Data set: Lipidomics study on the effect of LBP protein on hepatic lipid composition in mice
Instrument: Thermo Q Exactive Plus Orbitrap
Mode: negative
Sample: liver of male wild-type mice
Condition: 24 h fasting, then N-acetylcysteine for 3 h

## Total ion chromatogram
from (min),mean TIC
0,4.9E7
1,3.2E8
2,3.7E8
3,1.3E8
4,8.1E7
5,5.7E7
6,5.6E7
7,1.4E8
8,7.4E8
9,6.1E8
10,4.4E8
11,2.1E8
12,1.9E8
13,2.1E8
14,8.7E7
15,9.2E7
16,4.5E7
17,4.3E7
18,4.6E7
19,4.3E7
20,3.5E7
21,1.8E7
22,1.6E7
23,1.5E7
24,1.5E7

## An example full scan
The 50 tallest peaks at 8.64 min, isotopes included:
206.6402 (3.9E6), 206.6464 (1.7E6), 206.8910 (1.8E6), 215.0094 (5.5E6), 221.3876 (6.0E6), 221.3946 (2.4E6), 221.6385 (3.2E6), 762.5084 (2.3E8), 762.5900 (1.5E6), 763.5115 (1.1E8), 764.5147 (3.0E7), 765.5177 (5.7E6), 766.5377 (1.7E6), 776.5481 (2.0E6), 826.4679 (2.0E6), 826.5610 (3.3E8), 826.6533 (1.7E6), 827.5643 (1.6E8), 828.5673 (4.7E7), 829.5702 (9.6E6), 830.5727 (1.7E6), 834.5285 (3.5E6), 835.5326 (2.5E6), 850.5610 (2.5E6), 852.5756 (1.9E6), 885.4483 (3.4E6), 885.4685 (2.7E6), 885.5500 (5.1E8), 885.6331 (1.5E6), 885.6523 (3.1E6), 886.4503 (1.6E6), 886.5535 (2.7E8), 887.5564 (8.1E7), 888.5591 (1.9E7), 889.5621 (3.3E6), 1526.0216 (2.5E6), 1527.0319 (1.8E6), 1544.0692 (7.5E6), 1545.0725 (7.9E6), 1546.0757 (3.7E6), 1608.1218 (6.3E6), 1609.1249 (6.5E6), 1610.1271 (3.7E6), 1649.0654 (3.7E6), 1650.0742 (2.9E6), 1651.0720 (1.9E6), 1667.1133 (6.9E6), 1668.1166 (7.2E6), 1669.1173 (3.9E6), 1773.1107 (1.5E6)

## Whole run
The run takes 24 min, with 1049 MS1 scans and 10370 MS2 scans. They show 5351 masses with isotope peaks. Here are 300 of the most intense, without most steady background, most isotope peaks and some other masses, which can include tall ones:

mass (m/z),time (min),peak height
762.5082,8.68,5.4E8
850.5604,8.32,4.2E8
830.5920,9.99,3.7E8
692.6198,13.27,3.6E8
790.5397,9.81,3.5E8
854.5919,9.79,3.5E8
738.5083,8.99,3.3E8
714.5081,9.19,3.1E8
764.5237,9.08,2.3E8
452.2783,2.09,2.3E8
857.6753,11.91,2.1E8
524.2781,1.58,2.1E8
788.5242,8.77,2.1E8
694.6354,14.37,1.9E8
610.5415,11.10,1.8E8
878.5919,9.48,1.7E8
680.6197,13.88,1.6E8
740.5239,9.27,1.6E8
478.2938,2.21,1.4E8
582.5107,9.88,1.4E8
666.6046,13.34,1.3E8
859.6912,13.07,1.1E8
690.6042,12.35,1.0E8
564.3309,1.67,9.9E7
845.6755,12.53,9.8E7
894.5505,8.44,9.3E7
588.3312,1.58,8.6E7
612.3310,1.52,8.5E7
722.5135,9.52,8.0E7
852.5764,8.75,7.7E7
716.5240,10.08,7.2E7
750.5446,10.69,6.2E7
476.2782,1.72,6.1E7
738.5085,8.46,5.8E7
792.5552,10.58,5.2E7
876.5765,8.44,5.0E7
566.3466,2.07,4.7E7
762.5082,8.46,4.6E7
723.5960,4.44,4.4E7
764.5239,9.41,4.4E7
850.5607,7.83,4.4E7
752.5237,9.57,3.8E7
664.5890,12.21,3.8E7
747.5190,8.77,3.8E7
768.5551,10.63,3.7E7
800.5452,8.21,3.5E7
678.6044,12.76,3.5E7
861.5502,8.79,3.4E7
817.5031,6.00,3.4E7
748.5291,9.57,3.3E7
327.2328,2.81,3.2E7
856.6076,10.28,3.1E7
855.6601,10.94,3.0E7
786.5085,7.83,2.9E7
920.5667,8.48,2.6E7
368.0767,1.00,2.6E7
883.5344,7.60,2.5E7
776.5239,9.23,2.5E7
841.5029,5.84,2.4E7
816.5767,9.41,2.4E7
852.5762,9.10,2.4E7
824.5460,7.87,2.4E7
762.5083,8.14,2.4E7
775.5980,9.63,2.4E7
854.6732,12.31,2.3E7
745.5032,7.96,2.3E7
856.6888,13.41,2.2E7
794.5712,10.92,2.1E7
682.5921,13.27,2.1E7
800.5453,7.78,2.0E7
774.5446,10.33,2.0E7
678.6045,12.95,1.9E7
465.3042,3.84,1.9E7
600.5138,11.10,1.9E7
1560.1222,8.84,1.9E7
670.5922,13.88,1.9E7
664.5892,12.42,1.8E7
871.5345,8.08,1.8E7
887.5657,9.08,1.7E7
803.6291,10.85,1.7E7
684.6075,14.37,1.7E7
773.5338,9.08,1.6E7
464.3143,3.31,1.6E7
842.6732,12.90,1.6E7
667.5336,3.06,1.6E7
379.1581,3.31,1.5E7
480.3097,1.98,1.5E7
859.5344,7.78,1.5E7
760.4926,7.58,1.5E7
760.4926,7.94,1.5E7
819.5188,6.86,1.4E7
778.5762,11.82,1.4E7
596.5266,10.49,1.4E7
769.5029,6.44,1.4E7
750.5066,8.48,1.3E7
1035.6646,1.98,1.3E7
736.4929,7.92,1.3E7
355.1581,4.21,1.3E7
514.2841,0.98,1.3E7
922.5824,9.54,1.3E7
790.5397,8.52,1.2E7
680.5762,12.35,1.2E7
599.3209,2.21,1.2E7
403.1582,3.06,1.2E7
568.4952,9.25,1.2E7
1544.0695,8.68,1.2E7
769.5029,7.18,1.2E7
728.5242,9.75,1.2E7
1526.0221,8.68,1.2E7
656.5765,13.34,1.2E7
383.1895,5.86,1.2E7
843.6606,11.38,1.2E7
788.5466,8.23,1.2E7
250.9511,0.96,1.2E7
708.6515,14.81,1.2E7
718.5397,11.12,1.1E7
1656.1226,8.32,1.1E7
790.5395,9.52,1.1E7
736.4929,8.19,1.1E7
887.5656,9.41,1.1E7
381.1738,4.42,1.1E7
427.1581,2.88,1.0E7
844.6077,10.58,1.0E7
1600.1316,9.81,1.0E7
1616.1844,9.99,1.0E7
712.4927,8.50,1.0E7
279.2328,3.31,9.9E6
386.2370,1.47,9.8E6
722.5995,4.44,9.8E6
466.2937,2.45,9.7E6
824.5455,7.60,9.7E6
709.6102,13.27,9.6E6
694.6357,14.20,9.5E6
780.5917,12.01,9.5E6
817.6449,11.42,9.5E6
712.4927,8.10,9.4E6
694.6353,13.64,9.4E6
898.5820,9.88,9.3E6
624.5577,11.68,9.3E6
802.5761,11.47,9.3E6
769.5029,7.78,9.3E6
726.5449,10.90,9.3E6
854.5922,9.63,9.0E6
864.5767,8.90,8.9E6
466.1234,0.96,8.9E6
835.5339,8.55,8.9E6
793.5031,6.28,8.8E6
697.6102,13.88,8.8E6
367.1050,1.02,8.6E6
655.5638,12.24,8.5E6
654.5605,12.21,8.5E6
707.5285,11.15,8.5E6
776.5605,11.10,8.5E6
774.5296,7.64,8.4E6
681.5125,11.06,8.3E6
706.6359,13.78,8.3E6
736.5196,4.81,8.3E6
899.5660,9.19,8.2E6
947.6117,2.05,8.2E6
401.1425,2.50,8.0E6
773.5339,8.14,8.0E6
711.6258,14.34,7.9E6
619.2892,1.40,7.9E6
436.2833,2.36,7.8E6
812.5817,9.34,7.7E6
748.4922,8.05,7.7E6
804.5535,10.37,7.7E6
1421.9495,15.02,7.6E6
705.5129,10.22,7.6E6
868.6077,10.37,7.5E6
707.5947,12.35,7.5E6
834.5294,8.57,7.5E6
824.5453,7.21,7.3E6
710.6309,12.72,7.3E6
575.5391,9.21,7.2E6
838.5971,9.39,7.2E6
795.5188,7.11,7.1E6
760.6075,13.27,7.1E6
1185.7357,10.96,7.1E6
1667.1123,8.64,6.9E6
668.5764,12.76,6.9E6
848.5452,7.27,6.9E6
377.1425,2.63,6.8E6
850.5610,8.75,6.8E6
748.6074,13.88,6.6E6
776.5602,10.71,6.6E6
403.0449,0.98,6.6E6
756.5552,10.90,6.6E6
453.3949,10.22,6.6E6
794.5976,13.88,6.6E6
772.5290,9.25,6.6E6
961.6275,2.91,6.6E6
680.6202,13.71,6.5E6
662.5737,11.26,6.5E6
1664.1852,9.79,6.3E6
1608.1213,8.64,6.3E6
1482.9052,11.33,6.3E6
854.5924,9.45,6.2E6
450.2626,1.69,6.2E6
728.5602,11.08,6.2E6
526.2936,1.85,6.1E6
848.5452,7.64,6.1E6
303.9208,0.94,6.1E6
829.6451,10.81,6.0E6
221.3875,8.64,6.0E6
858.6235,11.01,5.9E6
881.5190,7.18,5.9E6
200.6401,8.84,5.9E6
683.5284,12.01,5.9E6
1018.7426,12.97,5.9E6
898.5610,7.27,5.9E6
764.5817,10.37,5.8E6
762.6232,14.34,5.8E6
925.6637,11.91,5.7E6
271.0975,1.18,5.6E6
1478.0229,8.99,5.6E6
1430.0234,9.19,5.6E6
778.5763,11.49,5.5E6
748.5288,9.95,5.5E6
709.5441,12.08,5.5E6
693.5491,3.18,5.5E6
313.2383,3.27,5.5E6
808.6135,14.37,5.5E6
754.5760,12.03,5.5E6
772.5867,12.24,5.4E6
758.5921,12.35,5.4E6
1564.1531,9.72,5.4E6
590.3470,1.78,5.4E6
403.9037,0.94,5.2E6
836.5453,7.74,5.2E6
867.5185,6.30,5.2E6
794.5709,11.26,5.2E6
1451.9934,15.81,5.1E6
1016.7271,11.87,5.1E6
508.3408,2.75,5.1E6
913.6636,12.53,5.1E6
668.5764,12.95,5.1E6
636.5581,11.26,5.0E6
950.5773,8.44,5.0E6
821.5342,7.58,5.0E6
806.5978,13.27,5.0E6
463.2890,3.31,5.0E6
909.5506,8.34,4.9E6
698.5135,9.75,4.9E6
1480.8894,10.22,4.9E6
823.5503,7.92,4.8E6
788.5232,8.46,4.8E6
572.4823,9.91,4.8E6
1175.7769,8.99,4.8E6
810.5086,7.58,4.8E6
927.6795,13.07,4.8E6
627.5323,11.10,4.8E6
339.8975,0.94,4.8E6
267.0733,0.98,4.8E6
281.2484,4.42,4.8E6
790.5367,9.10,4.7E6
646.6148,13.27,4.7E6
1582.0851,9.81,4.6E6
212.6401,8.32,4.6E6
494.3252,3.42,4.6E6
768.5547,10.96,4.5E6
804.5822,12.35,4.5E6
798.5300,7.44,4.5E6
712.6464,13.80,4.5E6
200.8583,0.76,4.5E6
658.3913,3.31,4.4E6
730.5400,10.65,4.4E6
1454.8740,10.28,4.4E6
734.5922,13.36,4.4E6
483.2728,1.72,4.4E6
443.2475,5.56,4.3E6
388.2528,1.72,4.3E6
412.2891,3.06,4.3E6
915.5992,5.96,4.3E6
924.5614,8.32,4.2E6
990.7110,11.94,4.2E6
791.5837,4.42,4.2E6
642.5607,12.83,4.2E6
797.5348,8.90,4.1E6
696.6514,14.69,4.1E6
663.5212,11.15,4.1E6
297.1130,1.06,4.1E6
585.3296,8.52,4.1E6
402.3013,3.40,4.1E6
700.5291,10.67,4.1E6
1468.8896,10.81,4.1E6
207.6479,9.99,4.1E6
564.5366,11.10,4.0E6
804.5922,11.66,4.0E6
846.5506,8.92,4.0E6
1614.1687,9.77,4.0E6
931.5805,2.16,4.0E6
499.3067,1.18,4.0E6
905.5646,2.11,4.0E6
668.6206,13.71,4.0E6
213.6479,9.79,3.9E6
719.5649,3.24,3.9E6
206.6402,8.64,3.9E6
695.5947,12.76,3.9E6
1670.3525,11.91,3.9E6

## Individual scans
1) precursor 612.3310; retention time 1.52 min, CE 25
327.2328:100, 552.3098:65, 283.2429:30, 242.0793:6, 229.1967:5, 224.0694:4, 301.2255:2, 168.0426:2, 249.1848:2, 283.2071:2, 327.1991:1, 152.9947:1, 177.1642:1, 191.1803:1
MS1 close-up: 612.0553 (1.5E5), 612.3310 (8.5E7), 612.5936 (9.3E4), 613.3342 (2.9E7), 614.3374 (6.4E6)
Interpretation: LPC 22:6, C30H50NO7P, [M+HCOO]-; lysophosphatidylcholine by its class-specific fragments.
Peak assignments:
  229.1967 C17H25-
  242.0793 C7H17NO6P-
  283.2429 C21H31-
  327.2328 C22H31O2-
  552.3098 C29H47NO7P-

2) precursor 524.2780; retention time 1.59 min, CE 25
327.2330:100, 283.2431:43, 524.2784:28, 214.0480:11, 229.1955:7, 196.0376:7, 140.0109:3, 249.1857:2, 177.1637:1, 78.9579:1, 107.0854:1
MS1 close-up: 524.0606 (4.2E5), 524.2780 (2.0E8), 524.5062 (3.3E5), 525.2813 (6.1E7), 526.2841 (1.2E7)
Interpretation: [M-H]- of LPE 22:6, C27H44NO7P (rule-based lipid annotation).
Peak assignments:
  196.0376 C5H11NO5P-
  214.0480 C5H13NO6P-
  229.1955 C17H25-
  283.2431 C21H31-
  327.2330 C22H31O2-
  524.2784 C27H43NO7P- (precursor)

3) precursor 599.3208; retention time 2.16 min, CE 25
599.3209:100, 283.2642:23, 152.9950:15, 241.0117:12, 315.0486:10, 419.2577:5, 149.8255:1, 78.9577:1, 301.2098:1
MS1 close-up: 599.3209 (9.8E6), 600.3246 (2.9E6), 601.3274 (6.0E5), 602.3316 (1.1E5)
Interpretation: Level 3: LPI 18:0 | C27H53O12P | [M-H]-. The spectrum gives chain length, not branching or attachment site.
Peak assignments:
  152.9950 C3H6O5P-
  241.0117 C6H10O8P-
  283.2642 C18H35O2-
  315.0486 C9H16O10P-
  419.2577 C21H40O6P-
  599.3209 C27H52O12P- (precursor)

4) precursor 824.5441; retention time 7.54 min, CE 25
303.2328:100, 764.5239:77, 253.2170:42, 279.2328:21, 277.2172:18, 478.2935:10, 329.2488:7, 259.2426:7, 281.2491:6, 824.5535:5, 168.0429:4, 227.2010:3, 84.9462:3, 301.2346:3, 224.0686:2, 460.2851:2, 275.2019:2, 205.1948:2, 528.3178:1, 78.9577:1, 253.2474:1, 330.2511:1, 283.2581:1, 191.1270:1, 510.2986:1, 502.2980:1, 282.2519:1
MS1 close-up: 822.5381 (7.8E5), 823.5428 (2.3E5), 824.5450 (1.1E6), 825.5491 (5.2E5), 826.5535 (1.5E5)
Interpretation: phosphatidylcholine; PC 36:5; C44H78NO8P; [M+HCOO]-.
Peak assignments:
  168.0429 C4H11NO4P-
  253.2170 C16H29O2-
  259.2426 C19H31-
  277.2172 C18H29O2-
  279.2328 C18H31O2-
  281.2491 C18H33O2-
  303.2328 C20H31O2-
  329.2488 C22H33O2-
  478.2935 C23H45NO7P-
  764.5239 C43H75NO8P-
  824.5535 C45H79NO10P- (precursor)

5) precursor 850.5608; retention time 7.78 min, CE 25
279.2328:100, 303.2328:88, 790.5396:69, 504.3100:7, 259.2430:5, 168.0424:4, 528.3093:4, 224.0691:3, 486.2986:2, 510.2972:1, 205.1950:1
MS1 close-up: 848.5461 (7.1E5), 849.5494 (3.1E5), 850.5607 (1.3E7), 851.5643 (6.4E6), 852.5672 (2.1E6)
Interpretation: Level 3: PC 18:2_20:4 | C46H80NO8P | [M+HCOO]-. Double-bond positions are not determined.
Peak assignments:
  168.0424 C4H11NO4P-
  259.2430 C19H31-
  279.2328 C18H31O2-
  303.2328 C20H31O2-
  504.3100 C25H47NO7P-
  790.5396 C45H77NO8P-

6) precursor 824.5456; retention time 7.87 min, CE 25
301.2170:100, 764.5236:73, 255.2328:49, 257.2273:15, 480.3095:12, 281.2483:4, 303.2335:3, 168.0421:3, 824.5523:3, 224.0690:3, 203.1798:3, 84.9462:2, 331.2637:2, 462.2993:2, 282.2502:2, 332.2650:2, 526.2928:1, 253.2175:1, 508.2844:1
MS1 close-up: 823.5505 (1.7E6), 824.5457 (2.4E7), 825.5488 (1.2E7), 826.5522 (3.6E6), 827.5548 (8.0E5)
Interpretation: Level 3: PC 16:0_20:5 | C44H78NO8P | [M+HCOO]-.
Peak assignments:
  255.2328 C16H31O2-
  257.2273 C19H29-
  301.2170 C20H29O2-
  480.3095 C23H47NO7P-
  764.5236 C43H75NO8P-
  824.5523 C45H79NO10P- (precursor)

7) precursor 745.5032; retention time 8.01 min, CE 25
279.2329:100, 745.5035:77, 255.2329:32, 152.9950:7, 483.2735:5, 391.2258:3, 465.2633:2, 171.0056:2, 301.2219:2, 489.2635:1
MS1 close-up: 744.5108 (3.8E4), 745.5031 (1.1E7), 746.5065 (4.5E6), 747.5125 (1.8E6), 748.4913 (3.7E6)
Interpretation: phosphatidylglycerol (or its isomer BMP); PG 16:0_18:2; C40H75O10P; [M-H]-. Double-bond positions are not determined.
Peak assignments:
  152.9950 C3H6O5P-
  255.2329 C16H31O2-
  279.2329 C18H31O2-
  483.2735 C22H44O9P-
  745.5035 C40H74O10P- (precursor)

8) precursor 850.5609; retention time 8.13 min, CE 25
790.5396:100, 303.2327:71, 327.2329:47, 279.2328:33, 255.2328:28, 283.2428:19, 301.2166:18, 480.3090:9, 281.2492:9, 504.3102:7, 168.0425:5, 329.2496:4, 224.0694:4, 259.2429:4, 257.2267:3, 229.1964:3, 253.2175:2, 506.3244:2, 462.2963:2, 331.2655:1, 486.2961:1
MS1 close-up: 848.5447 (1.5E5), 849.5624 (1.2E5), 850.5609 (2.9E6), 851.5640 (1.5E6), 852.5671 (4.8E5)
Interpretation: PC 38:6, C46H80NO8P, [M+HCOO]-; phosphatidylcholine by its class-specific fragments. Only the total of carbons and double bonds is known.
Peak assignments:
  168.0425 C4H11NO4P-
  224.0694 C7H15NO5P-
  255.2328 C16H31O2-
  279.2328 C18H31O2-
  281.2492 C18H33O2-
  283.2428 C21H31-
  301.2166 C20H29O2-
  303.2327 C20H31O2-
  327.2329 C22H31O2-
  480.3090 C23H47NO7P-
  504.3102 C25H47NO7P-
  790.5396 C45H77NO8P-

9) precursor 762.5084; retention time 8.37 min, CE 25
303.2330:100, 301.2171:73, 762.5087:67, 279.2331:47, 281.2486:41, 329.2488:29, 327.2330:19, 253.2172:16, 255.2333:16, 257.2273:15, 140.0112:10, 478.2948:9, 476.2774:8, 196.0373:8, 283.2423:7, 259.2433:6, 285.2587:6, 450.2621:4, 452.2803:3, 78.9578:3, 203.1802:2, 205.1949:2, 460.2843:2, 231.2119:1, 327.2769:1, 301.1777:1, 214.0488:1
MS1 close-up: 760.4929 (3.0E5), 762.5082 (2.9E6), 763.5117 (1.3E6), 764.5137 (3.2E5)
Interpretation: Lipid: PE 38:6 (C43H74NO8P, [M-H]-).
Peak assignments:
  140.0112 C2H7NO4P-
  196.0373 C5H11NO5P-
  253.2172 C16H29O2-
  255.2333 C16H31O2-
  257.2273 C19H29-
  259.2433 C19H31-
  279.2331 C18H31O2-
  281.2486 C18H33O2-
  283.2423 C21H31-
  285.2587 C21H33-
  301.2171 C20H29O2-
  303.2330 C20H31O2-
  327.2330 C22H31O2-
  329.2488 C22H33O2-
  476.2774 C23H43NO7P-
  478.2948 C23H45NO7P-
  762.5087 C43H73NO8P- (precursor)

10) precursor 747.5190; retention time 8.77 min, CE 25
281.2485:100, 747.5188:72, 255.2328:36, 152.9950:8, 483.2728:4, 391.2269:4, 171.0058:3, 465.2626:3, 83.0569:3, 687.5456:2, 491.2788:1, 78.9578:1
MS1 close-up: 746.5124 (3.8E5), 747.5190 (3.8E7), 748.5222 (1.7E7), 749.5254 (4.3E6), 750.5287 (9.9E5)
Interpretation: The fragments point to phosphatidylglycerol (or its isomer BMP): PG 16:0_18:1, C40H77O10P, [M-H]-.
Peak assignments:
  152.9950 C3H6O5P-
  255.2328 C16H31O2-
  281.2485 C18H33O2-
  483.2728 C22H44O9P-
  747.5188 C40H76O10P- (precursor)

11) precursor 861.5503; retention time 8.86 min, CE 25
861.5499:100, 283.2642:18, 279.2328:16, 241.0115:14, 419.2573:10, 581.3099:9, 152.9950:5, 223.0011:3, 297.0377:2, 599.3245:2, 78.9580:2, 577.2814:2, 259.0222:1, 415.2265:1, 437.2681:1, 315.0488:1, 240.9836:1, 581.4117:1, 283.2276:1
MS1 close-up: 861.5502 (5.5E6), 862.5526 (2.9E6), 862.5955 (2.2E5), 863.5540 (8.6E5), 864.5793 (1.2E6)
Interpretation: The fragments point to phosphatidylinositol: PI 18:0_18:2, C45H83O13P, [M-H]-. Chain lengths come from the fragments; sn-positions and double-bond positions are open.
Peak assignments:
  152.9950 C3H6O5P-
  223.0011 C6H8O7P-
  241.0115 C6H10O8P-
  259.0222 C6H12O9P-
  279.2328 C18H31O2-
  283.2642 C18H35O2-
  297.0377 C9H14O9P-
  315.0488 C9H16O10P-
  415.2265 C28H31O3-
  419.2573 C21H40O6P-
  581.3099 C27H50O11P-
  861.5499 C45H82O13P- (precursor)

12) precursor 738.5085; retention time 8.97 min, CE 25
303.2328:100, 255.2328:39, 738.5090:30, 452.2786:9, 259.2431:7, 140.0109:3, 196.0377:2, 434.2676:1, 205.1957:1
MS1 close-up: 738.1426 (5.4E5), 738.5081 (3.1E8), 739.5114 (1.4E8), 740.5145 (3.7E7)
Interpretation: Level 3: PE 16:0_20:4 | C41H74NO8P | [M-H]-.
Peak assignments:
  255.2328 C16H31O2-
  259.2431 C19H31-
  303.2328 C20H31O2-
  452.2786 C21H43NO7P-
  738.5090 C41H73NO8P- (precursor)

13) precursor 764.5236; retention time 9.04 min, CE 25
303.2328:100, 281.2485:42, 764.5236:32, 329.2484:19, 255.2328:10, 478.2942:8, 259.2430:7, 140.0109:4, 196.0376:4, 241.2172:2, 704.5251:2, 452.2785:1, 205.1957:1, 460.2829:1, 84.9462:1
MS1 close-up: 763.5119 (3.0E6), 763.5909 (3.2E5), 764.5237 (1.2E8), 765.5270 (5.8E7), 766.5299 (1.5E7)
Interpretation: Lipid: PE 18:1_20:4 (C43H76NO8P, [M-H]-). Chain lengths come from the fragments; sn-positions and double-bond positions are open.
Peak assignments:
  140.0109 C2H7NO4P-
  255.2328 C16H31O2-
  259.2430 C19H31-
  281.2485 C18H33O2-
  303.2328 C20H31O2-
  329.2484 C22H33O2-
  478.2942 C23H45NO7P-
  764.5236 C43H75NO8P- (precursor)

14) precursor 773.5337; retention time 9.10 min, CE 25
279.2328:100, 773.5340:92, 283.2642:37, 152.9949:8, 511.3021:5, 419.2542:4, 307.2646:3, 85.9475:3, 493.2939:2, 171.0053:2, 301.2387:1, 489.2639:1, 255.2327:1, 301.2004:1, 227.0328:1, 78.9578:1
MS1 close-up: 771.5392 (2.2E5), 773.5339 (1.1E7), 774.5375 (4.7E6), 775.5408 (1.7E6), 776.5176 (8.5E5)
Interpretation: The fragments point to phosphatidylglycerol (or its isomer BMP): PG 18:0_18:2, C42H79O10P, [M-H]-.
Peak assignments:
  152.9949 C3H6O5P-
  279.2328 C18H31O2-
  283.2642 C18H35O2-
  773.5340 C42H78O10P- (precursor)

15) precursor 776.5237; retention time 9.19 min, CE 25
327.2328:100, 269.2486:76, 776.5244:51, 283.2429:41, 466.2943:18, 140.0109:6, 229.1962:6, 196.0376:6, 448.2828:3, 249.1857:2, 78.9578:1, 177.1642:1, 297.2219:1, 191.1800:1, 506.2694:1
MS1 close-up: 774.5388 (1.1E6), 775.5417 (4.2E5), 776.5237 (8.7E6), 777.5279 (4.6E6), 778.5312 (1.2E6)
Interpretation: phosphatidylethanolamine; PE 17:0_22:6; C44H76NO8P; [M-H]-.
Peak assignments:
  140.0109 C2H7NO4P-
  196.0376 C5H11NO5P-
  229.1962 C17H25-
  269.2486 C17H33O2-
  283.2429 C21H31-
  327.2328 C22H31O2-
  466.2943 C22H45NO7P-
  776.5244 C44H75NO8P- (precursor)

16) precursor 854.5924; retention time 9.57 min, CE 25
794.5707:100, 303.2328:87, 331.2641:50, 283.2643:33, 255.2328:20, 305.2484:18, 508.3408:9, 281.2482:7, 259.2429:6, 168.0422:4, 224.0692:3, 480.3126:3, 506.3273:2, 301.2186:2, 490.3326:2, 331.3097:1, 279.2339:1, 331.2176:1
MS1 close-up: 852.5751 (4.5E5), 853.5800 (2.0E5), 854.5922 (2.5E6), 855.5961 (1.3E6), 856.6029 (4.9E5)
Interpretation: PC 38:4, C46H84NO8P, [M+HCOO]-; phosphatidylcholine by its class-specific fragments.
Peak assignments:
  255.2328 C16H31O2-
  259.2429 C19H31-
  281.2482 C18H33O2-
  283.2643 C18H35O2-
  303.2328 C20H31O2-
  305.2484 C20H33O2-
  331.2641 C22H35O2-
  508.3408 C25H51NO7P-
  794.5707 C45H81NO8P-

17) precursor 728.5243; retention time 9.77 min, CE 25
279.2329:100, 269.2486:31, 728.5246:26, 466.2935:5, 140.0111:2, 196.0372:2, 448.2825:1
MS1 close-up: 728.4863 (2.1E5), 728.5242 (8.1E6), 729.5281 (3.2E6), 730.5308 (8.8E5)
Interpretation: phosphatidylethanolamine; PE 17:0_18:2; C40H76NO8P; [M-H]-. Chain lengths come from the fragments; sn-positions and double-bond positions are open.
Peak assignments:
  269.2486 C17H33O2-
  279.2329 C18H31O2-
  466.2935 C22H45NO7P-
  728.5246 C40H75NO8P- (precursor)

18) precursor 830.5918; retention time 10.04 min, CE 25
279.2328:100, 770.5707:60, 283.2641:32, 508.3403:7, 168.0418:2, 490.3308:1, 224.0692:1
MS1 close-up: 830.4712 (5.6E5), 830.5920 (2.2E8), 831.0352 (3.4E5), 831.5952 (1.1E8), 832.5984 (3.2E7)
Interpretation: Fragments are those of a phosphatidylcholine. Mass fits PC 18:0_18:2, C44H84NO8P, as [M+HCOO]-.
Peak assignments:
  279.2328 C18H31O2-
  283.2641 C18H35O2-
  508.3403 C25H51NO7P-
  770.5707 C43H81NO8P-

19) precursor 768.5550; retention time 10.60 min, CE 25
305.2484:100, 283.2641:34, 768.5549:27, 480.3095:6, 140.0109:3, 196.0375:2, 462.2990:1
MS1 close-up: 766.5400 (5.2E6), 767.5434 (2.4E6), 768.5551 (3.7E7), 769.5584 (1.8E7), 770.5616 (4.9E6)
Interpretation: PE 18:0_20:3, C43H80NO8P, [M-H]-; phosphatidylethanolamine by its class-specific fragments.
Peak assignments:
  283.2641 C18H35O2-
  305.2484 C20H33O2-
  480.3095 C23H47NO7P-
  768.5549 C43H79NO8P- (precursor)

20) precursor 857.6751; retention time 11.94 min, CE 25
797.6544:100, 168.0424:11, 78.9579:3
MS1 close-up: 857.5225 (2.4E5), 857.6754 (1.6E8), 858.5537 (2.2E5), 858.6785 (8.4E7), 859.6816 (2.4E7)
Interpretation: Lipid SM 42:2;O2 (C47H93N2O6P, [M+HCOO]-); chains and positions are not fixed. Estimated probability 1.00.
Peak assignments:
  168.0424 C4H11NO4P-
  797.6544 C46H90N2O6P-

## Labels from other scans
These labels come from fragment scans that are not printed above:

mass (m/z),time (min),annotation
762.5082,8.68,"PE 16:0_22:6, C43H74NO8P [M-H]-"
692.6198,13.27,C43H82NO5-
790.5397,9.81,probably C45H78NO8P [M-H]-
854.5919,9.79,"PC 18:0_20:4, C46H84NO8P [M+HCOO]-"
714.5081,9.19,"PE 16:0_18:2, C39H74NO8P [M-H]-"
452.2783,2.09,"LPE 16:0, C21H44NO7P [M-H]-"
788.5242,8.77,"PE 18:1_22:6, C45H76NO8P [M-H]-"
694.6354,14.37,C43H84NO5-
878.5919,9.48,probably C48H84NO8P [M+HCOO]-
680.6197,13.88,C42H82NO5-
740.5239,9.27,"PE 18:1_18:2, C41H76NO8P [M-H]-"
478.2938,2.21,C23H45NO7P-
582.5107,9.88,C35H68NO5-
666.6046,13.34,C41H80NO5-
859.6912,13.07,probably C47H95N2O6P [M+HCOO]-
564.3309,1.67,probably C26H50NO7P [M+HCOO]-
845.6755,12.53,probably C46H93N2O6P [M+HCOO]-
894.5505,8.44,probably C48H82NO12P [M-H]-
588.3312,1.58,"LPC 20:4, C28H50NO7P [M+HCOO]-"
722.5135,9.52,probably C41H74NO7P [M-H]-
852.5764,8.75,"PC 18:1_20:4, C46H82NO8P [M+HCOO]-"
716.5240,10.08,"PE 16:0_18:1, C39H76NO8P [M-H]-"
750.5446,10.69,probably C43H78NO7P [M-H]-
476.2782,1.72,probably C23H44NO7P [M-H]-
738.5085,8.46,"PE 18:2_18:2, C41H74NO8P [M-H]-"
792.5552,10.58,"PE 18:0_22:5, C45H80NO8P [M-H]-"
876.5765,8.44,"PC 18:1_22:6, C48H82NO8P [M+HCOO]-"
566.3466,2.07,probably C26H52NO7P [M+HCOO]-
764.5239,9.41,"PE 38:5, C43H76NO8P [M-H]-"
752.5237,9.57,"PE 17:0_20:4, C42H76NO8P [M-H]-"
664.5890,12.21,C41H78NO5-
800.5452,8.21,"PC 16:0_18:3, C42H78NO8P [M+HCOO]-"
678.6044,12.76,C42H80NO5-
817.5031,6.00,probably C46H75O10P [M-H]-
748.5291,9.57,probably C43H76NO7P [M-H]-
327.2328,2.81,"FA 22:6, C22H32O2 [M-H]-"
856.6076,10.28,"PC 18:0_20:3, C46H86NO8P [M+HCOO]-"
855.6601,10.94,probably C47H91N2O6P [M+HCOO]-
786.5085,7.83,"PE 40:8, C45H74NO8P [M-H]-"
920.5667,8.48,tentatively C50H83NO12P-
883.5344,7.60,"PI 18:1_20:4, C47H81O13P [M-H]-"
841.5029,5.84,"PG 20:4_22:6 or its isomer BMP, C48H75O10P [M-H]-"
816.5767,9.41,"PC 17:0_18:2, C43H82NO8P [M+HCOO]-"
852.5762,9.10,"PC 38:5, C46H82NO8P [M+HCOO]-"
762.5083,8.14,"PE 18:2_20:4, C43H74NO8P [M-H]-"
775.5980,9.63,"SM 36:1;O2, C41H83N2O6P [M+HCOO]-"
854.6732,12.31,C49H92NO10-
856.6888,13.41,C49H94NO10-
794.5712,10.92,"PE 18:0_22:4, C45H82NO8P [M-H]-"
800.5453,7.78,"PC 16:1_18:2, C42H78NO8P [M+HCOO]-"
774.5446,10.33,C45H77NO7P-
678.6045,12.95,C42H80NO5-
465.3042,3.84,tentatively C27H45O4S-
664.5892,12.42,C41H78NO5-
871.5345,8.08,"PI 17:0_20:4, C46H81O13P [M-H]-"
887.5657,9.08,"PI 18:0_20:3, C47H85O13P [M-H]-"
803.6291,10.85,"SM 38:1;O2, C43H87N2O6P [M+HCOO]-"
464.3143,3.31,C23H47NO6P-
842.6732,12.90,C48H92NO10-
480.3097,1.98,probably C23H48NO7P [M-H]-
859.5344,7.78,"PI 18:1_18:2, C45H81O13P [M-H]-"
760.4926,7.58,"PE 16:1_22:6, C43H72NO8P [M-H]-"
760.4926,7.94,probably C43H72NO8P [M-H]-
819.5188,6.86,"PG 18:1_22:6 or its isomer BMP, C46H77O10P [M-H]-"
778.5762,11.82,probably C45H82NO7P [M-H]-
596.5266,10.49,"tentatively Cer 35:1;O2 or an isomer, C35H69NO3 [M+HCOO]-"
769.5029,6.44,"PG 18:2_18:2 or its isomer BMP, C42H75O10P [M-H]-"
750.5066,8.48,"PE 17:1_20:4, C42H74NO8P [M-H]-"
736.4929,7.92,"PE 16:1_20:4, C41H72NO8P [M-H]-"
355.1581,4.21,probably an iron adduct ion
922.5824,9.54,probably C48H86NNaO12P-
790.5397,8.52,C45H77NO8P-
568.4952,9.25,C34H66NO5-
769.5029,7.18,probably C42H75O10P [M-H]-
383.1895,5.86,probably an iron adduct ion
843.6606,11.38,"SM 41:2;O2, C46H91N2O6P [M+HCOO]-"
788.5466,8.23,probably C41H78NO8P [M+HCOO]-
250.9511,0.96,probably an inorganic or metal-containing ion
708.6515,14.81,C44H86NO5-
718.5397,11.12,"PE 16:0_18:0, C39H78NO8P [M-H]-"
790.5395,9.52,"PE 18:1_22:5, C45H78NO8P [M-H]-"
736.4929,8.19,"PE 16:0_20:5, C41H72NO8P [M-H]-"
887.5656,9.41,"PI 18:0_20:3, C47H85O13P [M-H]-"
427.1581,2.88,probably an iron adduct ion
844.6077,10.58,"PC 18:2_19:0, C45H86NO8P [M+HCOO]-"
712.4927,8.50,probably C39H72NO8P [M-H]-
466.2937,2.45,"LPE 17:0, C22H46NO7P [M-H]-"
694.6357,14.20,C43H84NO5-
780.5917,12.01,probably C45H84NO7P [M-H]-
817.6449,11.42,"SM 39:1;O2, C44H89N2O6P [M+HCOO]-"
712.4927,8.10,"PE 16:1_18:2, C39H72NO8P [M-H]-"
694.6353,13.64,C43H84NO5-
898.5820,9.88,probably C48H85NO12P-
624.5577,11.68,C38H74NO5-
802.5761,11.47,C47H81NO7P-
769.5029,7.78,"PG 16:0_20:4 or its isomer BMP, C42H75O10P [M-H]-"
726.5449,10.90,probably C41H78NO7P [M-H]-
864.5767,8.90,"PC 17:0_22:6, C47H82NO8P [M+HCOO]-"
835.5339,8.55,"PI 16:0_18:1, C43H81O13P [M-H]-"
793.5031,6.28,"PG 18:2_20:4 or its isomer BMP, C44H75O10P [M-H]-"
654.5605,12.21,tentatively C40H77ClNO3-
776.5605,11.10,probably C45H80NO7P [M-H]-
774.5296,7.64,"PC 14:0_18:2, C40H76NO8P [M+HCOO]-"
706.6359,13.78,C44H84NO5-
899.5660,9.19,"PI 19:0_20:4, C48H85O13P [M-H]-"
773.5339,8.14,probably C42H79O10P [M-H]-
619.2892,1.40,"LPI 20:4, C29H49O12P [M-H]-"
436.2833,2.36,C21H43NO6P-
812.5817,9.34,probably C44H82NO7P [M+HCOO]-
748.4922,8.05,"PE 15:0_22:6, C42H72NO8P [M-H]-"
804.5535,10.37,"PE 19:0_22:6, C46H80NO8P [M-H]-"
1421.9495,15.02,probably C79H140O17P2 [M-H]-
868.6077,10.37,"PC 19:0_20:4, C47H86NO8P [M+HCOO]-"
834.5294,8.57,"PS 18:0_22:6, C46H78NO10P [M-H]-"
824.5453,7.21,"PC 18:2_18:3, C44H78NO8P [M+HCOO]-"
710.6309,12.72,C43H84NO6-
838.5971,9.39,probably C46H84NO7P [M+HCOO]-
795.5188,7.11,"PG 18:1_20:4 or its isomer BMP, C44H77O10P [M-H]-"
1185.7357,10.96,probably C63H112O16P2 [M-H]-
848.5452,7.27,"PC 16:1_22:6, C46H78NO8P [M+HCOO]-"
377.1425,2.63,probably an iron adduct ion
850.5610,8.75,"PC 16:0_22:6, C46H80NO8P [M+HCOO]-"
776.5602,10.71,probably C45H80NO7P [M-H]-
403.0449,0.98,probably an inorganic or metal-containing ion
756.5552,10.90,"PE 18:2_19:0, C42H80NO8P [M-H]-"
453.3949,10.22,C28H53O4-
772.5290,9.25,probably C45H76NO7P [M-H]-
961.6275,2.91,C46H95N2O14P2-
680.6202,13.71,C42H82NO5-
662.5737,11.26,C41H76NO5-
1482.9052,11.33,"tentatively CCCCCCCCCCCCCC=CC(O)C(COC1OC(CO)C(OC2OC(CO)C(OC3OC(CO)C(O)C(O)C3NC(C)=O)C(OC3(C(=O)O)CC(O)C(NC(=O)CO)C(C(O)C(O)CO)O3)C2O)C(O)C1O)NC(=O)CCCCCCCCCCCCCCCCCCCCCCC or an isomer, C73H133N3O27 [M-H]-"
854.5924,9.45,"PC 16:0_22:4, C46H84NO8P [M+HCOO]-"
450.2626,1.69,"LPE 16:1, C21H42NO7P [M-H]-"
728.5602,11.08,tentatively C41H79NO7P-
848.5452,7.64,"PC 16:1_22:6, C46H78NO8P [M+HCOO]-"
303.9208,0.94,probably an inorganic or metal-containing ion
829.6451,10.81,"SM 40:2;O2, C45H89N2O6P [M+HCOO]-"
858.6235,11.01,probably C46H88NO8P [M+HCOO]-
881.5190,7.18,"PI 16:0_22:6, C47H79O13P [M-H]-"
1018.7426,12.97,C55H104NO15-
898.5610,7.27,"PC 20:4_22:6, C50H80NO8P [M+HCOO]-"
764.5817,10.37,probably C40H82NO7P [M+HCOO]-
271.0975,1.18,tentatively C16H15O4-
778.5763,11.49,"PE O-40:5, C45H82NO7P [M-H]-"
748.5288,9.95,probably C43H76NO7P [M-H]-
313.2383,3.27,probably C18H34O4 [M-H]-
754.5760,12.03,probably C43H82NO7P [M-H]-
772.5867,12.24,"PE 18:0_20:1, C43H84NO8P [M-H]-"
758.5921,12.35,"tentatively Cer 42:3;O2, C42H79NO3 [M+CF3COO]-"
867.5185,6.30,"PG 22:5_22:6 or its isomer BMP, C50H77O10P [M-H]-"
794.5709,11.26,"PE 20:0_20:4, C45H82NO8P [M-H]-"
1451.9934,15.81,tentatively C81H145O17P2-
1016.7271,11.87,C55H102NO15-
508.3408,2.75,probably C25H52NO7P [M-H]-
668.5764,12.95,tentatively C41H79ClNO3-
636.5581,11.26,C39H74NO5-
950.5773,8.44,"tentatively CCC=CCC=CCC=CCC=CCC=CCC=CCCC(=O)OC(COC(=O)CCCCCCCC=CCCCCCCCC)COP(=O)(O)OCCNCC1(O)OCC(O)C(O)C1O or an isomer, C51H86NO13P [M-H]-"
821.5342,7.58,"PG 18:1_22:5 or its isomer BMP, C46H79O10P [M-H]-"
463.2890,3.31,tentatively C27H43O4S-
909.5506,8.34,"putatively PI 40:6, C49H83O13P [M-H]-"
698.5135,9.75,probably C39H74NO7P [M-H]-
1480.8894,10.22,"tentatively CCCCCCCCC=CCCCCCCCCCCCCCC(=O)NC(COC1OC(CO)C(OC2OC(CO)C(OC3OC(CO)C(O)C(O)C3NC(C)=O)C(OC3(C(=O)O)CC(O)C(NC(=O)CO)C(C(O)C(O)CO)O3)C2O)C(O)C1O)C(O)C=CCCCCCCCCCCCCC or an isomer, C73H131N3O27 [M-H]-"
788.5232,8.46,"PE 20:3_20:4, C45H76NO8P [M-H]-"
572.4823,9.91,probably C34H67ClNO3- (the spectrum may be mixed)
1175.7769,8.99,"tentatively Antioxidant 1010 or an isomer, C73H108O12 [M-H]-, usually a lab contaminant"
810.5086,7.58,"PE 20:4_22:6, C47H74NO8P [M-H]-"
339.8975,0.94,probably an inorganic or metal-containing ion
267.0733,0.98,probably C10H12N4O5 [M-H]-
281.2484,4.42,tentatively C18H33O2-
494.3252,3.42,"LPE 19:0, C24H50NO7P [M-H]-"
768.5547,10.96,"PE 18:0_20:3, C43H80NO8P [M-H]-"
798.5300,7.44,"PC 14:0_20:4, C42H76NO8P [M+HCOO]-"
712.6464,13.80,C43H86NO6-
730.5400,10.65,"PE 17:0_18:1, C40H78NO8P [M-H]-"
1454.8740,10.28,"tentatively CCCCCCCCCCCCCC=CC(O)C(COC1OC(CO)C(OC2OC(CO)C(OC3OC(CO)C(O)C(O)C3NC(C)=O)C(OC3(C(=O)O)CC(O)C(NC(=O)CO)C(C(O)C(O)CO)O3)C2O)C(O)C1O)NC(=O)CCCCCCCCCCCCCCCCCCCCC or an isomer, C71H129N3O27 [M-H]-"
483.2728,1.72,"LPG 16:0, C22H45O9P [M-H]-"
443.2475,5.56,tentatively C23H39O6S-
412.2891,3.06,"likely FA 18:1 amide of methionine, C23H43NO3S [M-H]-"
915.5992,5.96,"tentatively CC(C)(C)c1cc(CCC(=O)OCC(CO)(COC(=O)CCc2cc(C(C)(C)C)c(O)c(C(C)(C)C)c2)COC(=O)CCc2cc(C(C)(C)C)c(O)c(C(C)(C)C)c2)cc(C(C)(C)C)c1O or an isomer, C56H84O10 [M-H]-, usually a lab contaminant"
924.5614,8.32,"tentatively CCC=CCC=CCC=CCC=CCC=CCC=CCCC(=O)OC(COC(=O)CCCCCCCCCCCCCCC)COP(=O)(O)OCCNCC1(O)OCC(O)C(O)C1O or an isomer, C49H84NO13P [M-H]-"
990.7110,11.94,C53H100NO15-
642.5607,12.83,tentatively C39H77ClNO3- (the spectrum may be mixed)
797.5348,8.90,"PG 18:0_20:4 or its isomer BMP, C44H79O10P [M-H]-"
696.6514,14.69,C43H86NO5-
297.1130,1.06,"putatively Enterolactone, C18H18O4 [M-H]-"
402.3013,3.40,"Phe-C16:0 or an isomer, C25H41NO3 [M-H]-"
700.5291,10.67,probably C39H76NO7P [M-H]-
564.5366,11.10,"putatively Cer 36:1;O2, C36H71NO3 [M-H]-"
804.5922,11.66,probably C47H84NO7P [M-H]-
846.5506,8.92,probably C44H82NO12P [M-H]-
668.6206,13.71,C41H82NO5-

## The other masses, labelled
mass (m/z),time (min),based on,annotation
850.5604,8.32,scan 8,"PC 38:6, C46H80NO8P [M+HCOO]-"
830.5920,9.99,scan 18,"PC 18:0_18:2, C44H84NO8P [M+HCOO]-"
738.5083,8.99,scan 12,"PE 16:0_20:4, C41H74NO8P [M-H]-"
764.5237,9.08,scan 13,"PE 18:1_20:4, C43H76NO8P [M-H]-"
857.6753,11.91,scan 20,"SM 42:2;O2, C47H93N2O6P [M+HCOO]-"
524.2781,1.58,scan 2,"LPE 22:6, C27H44NO7P [M-H]-"
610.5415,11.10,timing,probably [M+HCOO]- of the molecule that gives 564.5366 (putatively Cer 36:1;O2)
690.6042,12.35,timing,probably [M+HCOO]- of the molecule that gives 758.5921 (tentatively Cer 42:3;O2)
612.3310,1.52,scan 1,"LPC 22:6, C30H50NO7P [M+HCOO]-"
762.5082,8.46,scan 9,"PE 38:6, C43H74NO8P [M-H]-"
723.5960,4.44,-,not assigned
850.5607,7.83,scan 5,"PC 18:2_20:4, C46H80NO8P [M+HCOO]-"
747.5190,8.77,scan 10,"PG 16:0_18:1 or its isomer BMP, C40H77O10P [M-H]-"
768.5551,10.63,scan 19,"PE 18:0_20:3, C43H80NO8P [M-H]-"
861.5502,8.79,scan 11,"PI 18:0_18:2, C45H83O13P [M-H]-"
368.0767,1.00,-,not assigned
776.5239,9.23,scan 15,"PE 17:0_22:6, C44H76NO8P [M-H]-"
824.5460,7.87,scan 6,"PC 16:0_20:5, C44H78NO8P [M+HCOO]-"
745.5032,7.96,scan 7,"PG 16:0_18:2 or its isomer BMP, C40H75O10P [M-H]-"
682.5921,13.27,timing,probably [M+Cl]- of the molecule that gives 692.6198 (C42H81NO3)
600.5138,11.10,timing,probably [M+Cl]- of the molecule that gives 564.5366 (putatively Cer 36:1;O2)
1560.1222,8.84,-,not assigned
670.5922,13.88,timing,probably [M+Cl]- of the molecule that gives 680.6197 (C41H81NO3)
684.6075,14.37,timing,probably [M+Cl]- of the molecule that gives 694.6354 (C42H83NO3)
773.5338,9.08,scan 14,"PG 18:0_18:2 or its isomer BMP, C42H79O10P [M-H]-"
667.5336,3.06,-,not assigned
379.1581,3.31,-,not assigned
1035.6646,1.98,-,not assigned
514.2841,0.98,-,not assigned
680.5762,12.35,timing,probably [M+Cl]- of the molecule that gives 758.5921 (tentatively Cer 42:3;O2)
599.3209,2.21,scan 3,"LPI 18:0, C27H53O12P [M-H]-"
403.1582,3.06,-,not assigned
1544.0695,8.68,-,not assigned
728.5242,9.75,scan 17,"PE 17:0_18:2, C40H76NO8P [M-H]-"
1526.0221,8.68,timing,probably [2M-H]- of the molecule that gives 762.5082 (PE 16:0_22:6)
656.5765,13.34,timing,probably [M+Cl]- of the molecule that gives 666.6046 (C40H79NO3)
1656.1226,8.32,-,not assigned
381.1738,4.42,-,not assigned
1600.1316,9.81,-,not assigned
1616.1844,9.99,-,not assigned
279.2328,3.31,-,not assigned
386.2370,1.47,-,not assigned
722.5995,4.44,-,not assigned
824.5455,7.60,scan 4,"PC 36:5, C44H78NO8P [M+HCOO]-"
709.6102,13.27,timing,probably [M+NO3]- of the molecule that gives 692.6198 (C42H81NO3)
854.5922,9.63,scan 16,"PC 38:4, C46H84NO8P [M+HCOO]-"
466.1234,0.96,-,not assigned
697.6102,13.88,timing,probably [M+NO3]- of the molecule that gives 680.6197 (C41H81NO3)
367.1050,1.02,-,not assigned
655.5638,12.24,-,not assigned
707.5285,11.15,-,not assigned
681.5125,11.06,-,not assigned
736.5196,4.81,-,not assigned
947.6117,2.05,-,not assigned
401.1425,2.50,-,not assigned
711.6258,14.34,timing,probably [M+NO3]- of the molecule that gives 694.6354 (C42H83NO3)
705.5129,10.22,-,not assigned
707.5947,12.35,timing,probably [M+NO3]- of the molecule that gives 758.5921 (tentatively Cer 42:3;O2)
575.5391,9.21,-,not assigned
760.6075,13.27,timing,probably [M+HCOO+HCOONa]- of the molecule that gives 692.6198 (C42H81NO3)
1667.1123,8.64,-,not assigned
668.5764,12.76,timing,probably [M+Cl]- of the molecule that gives 678.6044 (C41H79NO3)
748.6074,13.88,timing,probably [M+HCOO+HCOONa]- of the molecule that gives 680.6197 (C41H81NO3)
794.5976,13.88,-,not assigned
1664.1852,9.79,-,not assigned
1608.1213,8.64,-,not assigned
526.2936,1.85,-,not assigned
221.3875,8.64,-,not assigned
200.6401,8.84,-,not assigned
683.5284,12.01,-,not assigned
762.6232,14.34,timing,probably [M+HCOO+HCOONa]- of the molecule that gives 694.6354 (C42H83NO3)
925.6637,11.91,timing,probably [M+HCOO+HCOONa]- of the molecule that gives 857.6753 (SM 42:2;O2)
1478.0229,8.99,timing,probably [2M-H]- of the molecule that gives 738.5083 (PE 16:0_20:4)
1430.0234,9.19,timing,probably [2M-H]- of the molecule that gives 714.5081 (PE 16:0_18:2)
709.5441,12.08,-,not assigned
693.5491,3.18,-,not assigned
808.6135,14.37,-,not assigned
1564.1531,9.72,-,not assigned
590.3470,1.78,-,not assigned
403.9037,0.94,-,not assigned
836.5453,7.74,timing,probably [M-H+CH3COONa]- of the molecule that gives 800.5453 (PC 16:1_18:2)
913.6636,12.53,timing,probably [M+HCOO+HCOONa]- of the molecule that gives 845.6755 (C46H93N2O6P)
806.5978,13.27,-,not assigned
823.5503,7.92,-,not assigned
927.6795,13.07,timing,probably [M+HCOO+HCOONa]- of the molecule that gives 859.6912 (C47H95N2O6P)
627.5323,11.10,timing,probably [M+NO3]- of the molecule that gives 564.5366 (putatively Cer 36:1;O2)
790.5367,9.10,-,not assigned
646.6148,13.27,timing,probably [M-H]- of the molecule that gives 692.6198 (C42H81NO3)
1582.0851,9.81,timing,probably [2M-H]- of the molecule that gives 790.5397 (C45H78NO8P)
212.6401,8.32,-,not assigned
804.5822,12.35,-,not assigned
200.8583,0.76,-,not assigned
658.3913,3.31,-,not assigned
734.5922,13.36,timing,probably [M+HCOO+HCOONa]- of the molecule that gives 666.6046 (C40H79NO3)
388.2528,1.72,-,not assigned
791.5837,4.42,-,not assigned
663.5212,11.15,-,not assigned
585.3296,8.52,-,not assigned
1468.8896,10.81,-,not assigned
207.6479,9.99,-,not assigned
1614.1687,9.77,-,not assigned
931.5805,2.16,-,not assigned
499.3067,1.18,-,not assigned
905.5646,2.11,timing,probably [2M-H]- of the molecule that gives 452.2783 (LPE 16:0)
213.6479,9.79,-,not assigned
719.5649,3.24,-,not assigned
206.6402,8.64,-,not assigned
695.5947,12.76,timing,probably [M+NO3]- of the molecule that gives 678.6044 (C41H79NO3)
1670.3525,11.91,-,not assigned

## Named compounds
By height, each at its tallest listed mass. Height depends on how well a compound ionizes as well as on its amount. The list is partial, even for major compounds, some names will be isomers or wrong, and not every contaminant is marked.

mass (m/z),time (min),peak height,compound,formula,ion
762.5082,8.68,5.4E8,PE 16:0_22:6,C43H74NO8P,[M-H]-
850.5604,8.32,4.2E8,PC 38:6,C46H80NO8P,[M+HCOO]-
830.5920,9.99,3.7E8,PC 18:0_18:2,C44H84NO8P,[M+HCOO]-
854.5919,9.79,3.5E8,PC 18:0_20:4,C46H84NO8P,[M+HCOO]-
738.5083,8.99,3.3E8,PE 16:0_20:4,C41H74NO8P,[M-H]-
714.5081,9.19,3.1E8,PE 16:0_18:2,C39H74NO8P,[M-H]-
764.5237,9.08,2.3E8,PE 18:1_20:4,C43H76NO8P,[M-H]-
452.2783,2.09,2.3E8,LPE 16:0,C21H44NO7P,[M-H]-
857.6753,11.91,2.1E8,SM 42:2;O2,C47H93N2O6P,[M+HCOO]-
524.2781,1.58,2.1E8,LPE 22:6,C27H44NO7P,[M-H]-
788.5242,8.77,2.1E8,PE 18:1_22:6,C45H76NO8P,[M-H]-
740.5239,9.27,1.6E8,PE 18:1_18:2,C41H76NO8P,[M-H]-
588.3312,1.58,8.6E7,LPC 20:4,C28H50NO7P,[M+HCOO]-
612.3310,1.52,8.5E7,LPC 22:6,C30H50NO7P,[M+HCOO]-
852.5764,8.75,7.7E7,PC 18:1_20:4,C46H82NO8P,[M+HCOO]-
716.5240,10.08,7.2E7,PE 16:0_18:1,C39H76NO8P,[M-H]-
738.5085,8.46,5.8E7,PE 18:2_18:2,C41H74NO8P,[M-H]-
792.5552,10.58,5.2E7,PE 18:0_22:5,C45H80NO8P,[M-H]-
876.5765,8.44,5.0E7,PC 18:1_22:6,C48H82NO8P,[M+HCOO]-
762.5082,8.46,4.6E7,PE 38:6,C43H74NO8P,[M-H]-
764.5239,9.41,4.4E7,PE 38:5,C43H76NO8P,[M-H]-
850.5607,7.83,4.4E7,PC 18:2_20:4,C46H80NO8P,[M+HCOO]-
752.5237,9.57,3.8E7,PE 17:0_20:4,C42H76NO8P,[M-H]-
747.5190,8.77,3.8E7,PG 16:0_18:1 or its isomer BMP,C40H77O10P,[M-H]-
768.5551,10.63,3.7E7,PE 18:0_20:3,C43H80NO8P,[M-H]-
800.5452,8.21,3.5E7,PC 16:0_18:3,C42H78NO8P,[M+HCOO]-
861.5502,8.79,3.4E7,PI 18:0_18:2,C45H83O13P,[M-H]-
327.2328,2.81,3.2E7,FA 22:6,C22H32O2,[M-H]-
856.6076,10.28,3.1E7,PC 18:0_20:3,C46H86NO8P,[M+HCOO]-
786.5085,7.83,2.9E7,PE 40:8,C45H74NO8P,[M-H]-
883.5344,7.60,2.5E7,PI 18:1_20:4,C47H81O13P,[M-H]-
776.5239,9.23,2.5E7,PE 17:0_22:6,C44H76NO8P,[M-H]-
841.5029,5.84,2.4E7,PG 20:4_22:6 or its isomer BMP,C48H75O10P,[M-H]-
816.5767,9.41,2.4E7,PC 17:0_18:2,C43H82NO8P,[M+HCOO]-
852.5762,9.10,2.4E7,PC 38:5,C46H82NO8P,[M+HCOO]-
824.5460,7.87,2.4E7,PC 16:0_20:5,C44H78NO8P,[M+HCOO]-
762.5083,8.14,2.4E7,PE 18:2_20:4,C43H74NO8P,[M-H]-
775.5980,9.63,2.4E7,SM 36:1;O2,C41H83N2O6P,[M+HCOO]-
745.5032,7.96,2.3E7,PG 16:0_18:2 or its isomer BMP,C40H75O10P,[M-H]-
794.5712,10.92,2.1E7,PE 18:0_22:4,C45H82NO8P,[M-H]-
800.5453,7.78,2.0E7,PC 16:1_18:2,C42H78NO8P,[M+HCOO]-
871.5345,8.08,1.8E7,PI 17:0_20:4,C46H81O13P,[M-H]-
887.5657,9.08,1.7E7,PI 18:0_20:3,C47H85O13P,[M-H]-
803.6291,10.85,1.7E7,SM 38:1;O2,C43H87N2O6P,[M+HCOO]-
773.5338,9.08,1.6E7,PG 18:0_18:2 or its isomer BMP,C42H79O10P,[M-H]-
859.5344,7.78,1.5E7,PI 18:1_18:2,C45H81O13P,[M-H]-
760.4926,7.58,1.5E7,PE 16:1_22:6,C43H72NO8P,[M-H]-
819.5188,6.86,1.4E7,PG 18:1_22:6 or its isomer BMP,C46H77O10P,[M-H]-
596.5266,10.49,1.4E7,tentatively Cer 35:1;O2 or an isomer,C35H69NO3,[M+HCOO]-
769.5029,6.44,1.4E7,PG 18:2_18:2 or its isomer BMP,C42H75O10P,[M-H]-
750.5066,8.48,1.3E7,PE 17:1_20:4,C42H74NO8P,[M-H]-
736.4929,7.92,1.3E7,PE 16:1_20:4,C41H72NO8P,[M-H]-
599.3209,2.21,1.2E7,LPI 18:0,C27H53O12P,[M-H]-
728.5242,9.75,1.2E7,PE 17:0_18:2,C40H76NO8P,[M-H]-
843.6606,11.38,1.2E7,SM 41:2;O2,C46H91N2O6P,[M+HCOO]-
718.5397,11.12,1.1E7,PE 16:0_18:0,C39H78NO8P,[M-H]-
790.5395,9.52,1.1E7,PE 18:1_22:5,C45H78NO8P,[M-H]-
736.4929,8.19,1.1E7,PE 16:0_20:5,C41H72NO8P,[M-H]-
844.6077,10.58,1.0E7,PC 18:2_19:0,C45H86NO8P,[M+HCOO]-
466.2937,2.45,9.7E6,LPE 17:0,C22H46NO7P,[M-H]-
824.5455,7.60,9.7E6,PC 36:5,C44H78NO8P,[M+HCOO]-
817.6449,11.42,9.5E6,SM 39:1;O2,C44H89N2O6P,[M+HCOO]-
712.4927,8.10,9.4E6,PE 16:1_18:2,C39H72NO8P,[M-H]-
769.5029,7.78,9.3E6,PG 16:0_20:4 or its isomer BMP,C42H75O10P,[M-H]-
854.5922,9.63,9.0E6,PC 38:4,C46H84NO8P,[M+HCOO]-
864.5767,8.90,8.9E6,PC 17:0_22:6,C47H82NO8P,[M+HCOO]-
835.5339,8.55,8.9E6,PI 16:0_18:1,C43H81O13P,[M-H]-
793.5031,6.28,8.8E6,PG 18:2_20:4 or its isomer BMP,C44H75O10P,[M-H]-
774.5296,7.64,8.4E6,PC 14:0_18:2,C40H76NO8P,[M+HCOO]-
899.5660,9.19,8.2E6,PI 19:0_20:4,C48H85O13P,[M-H]-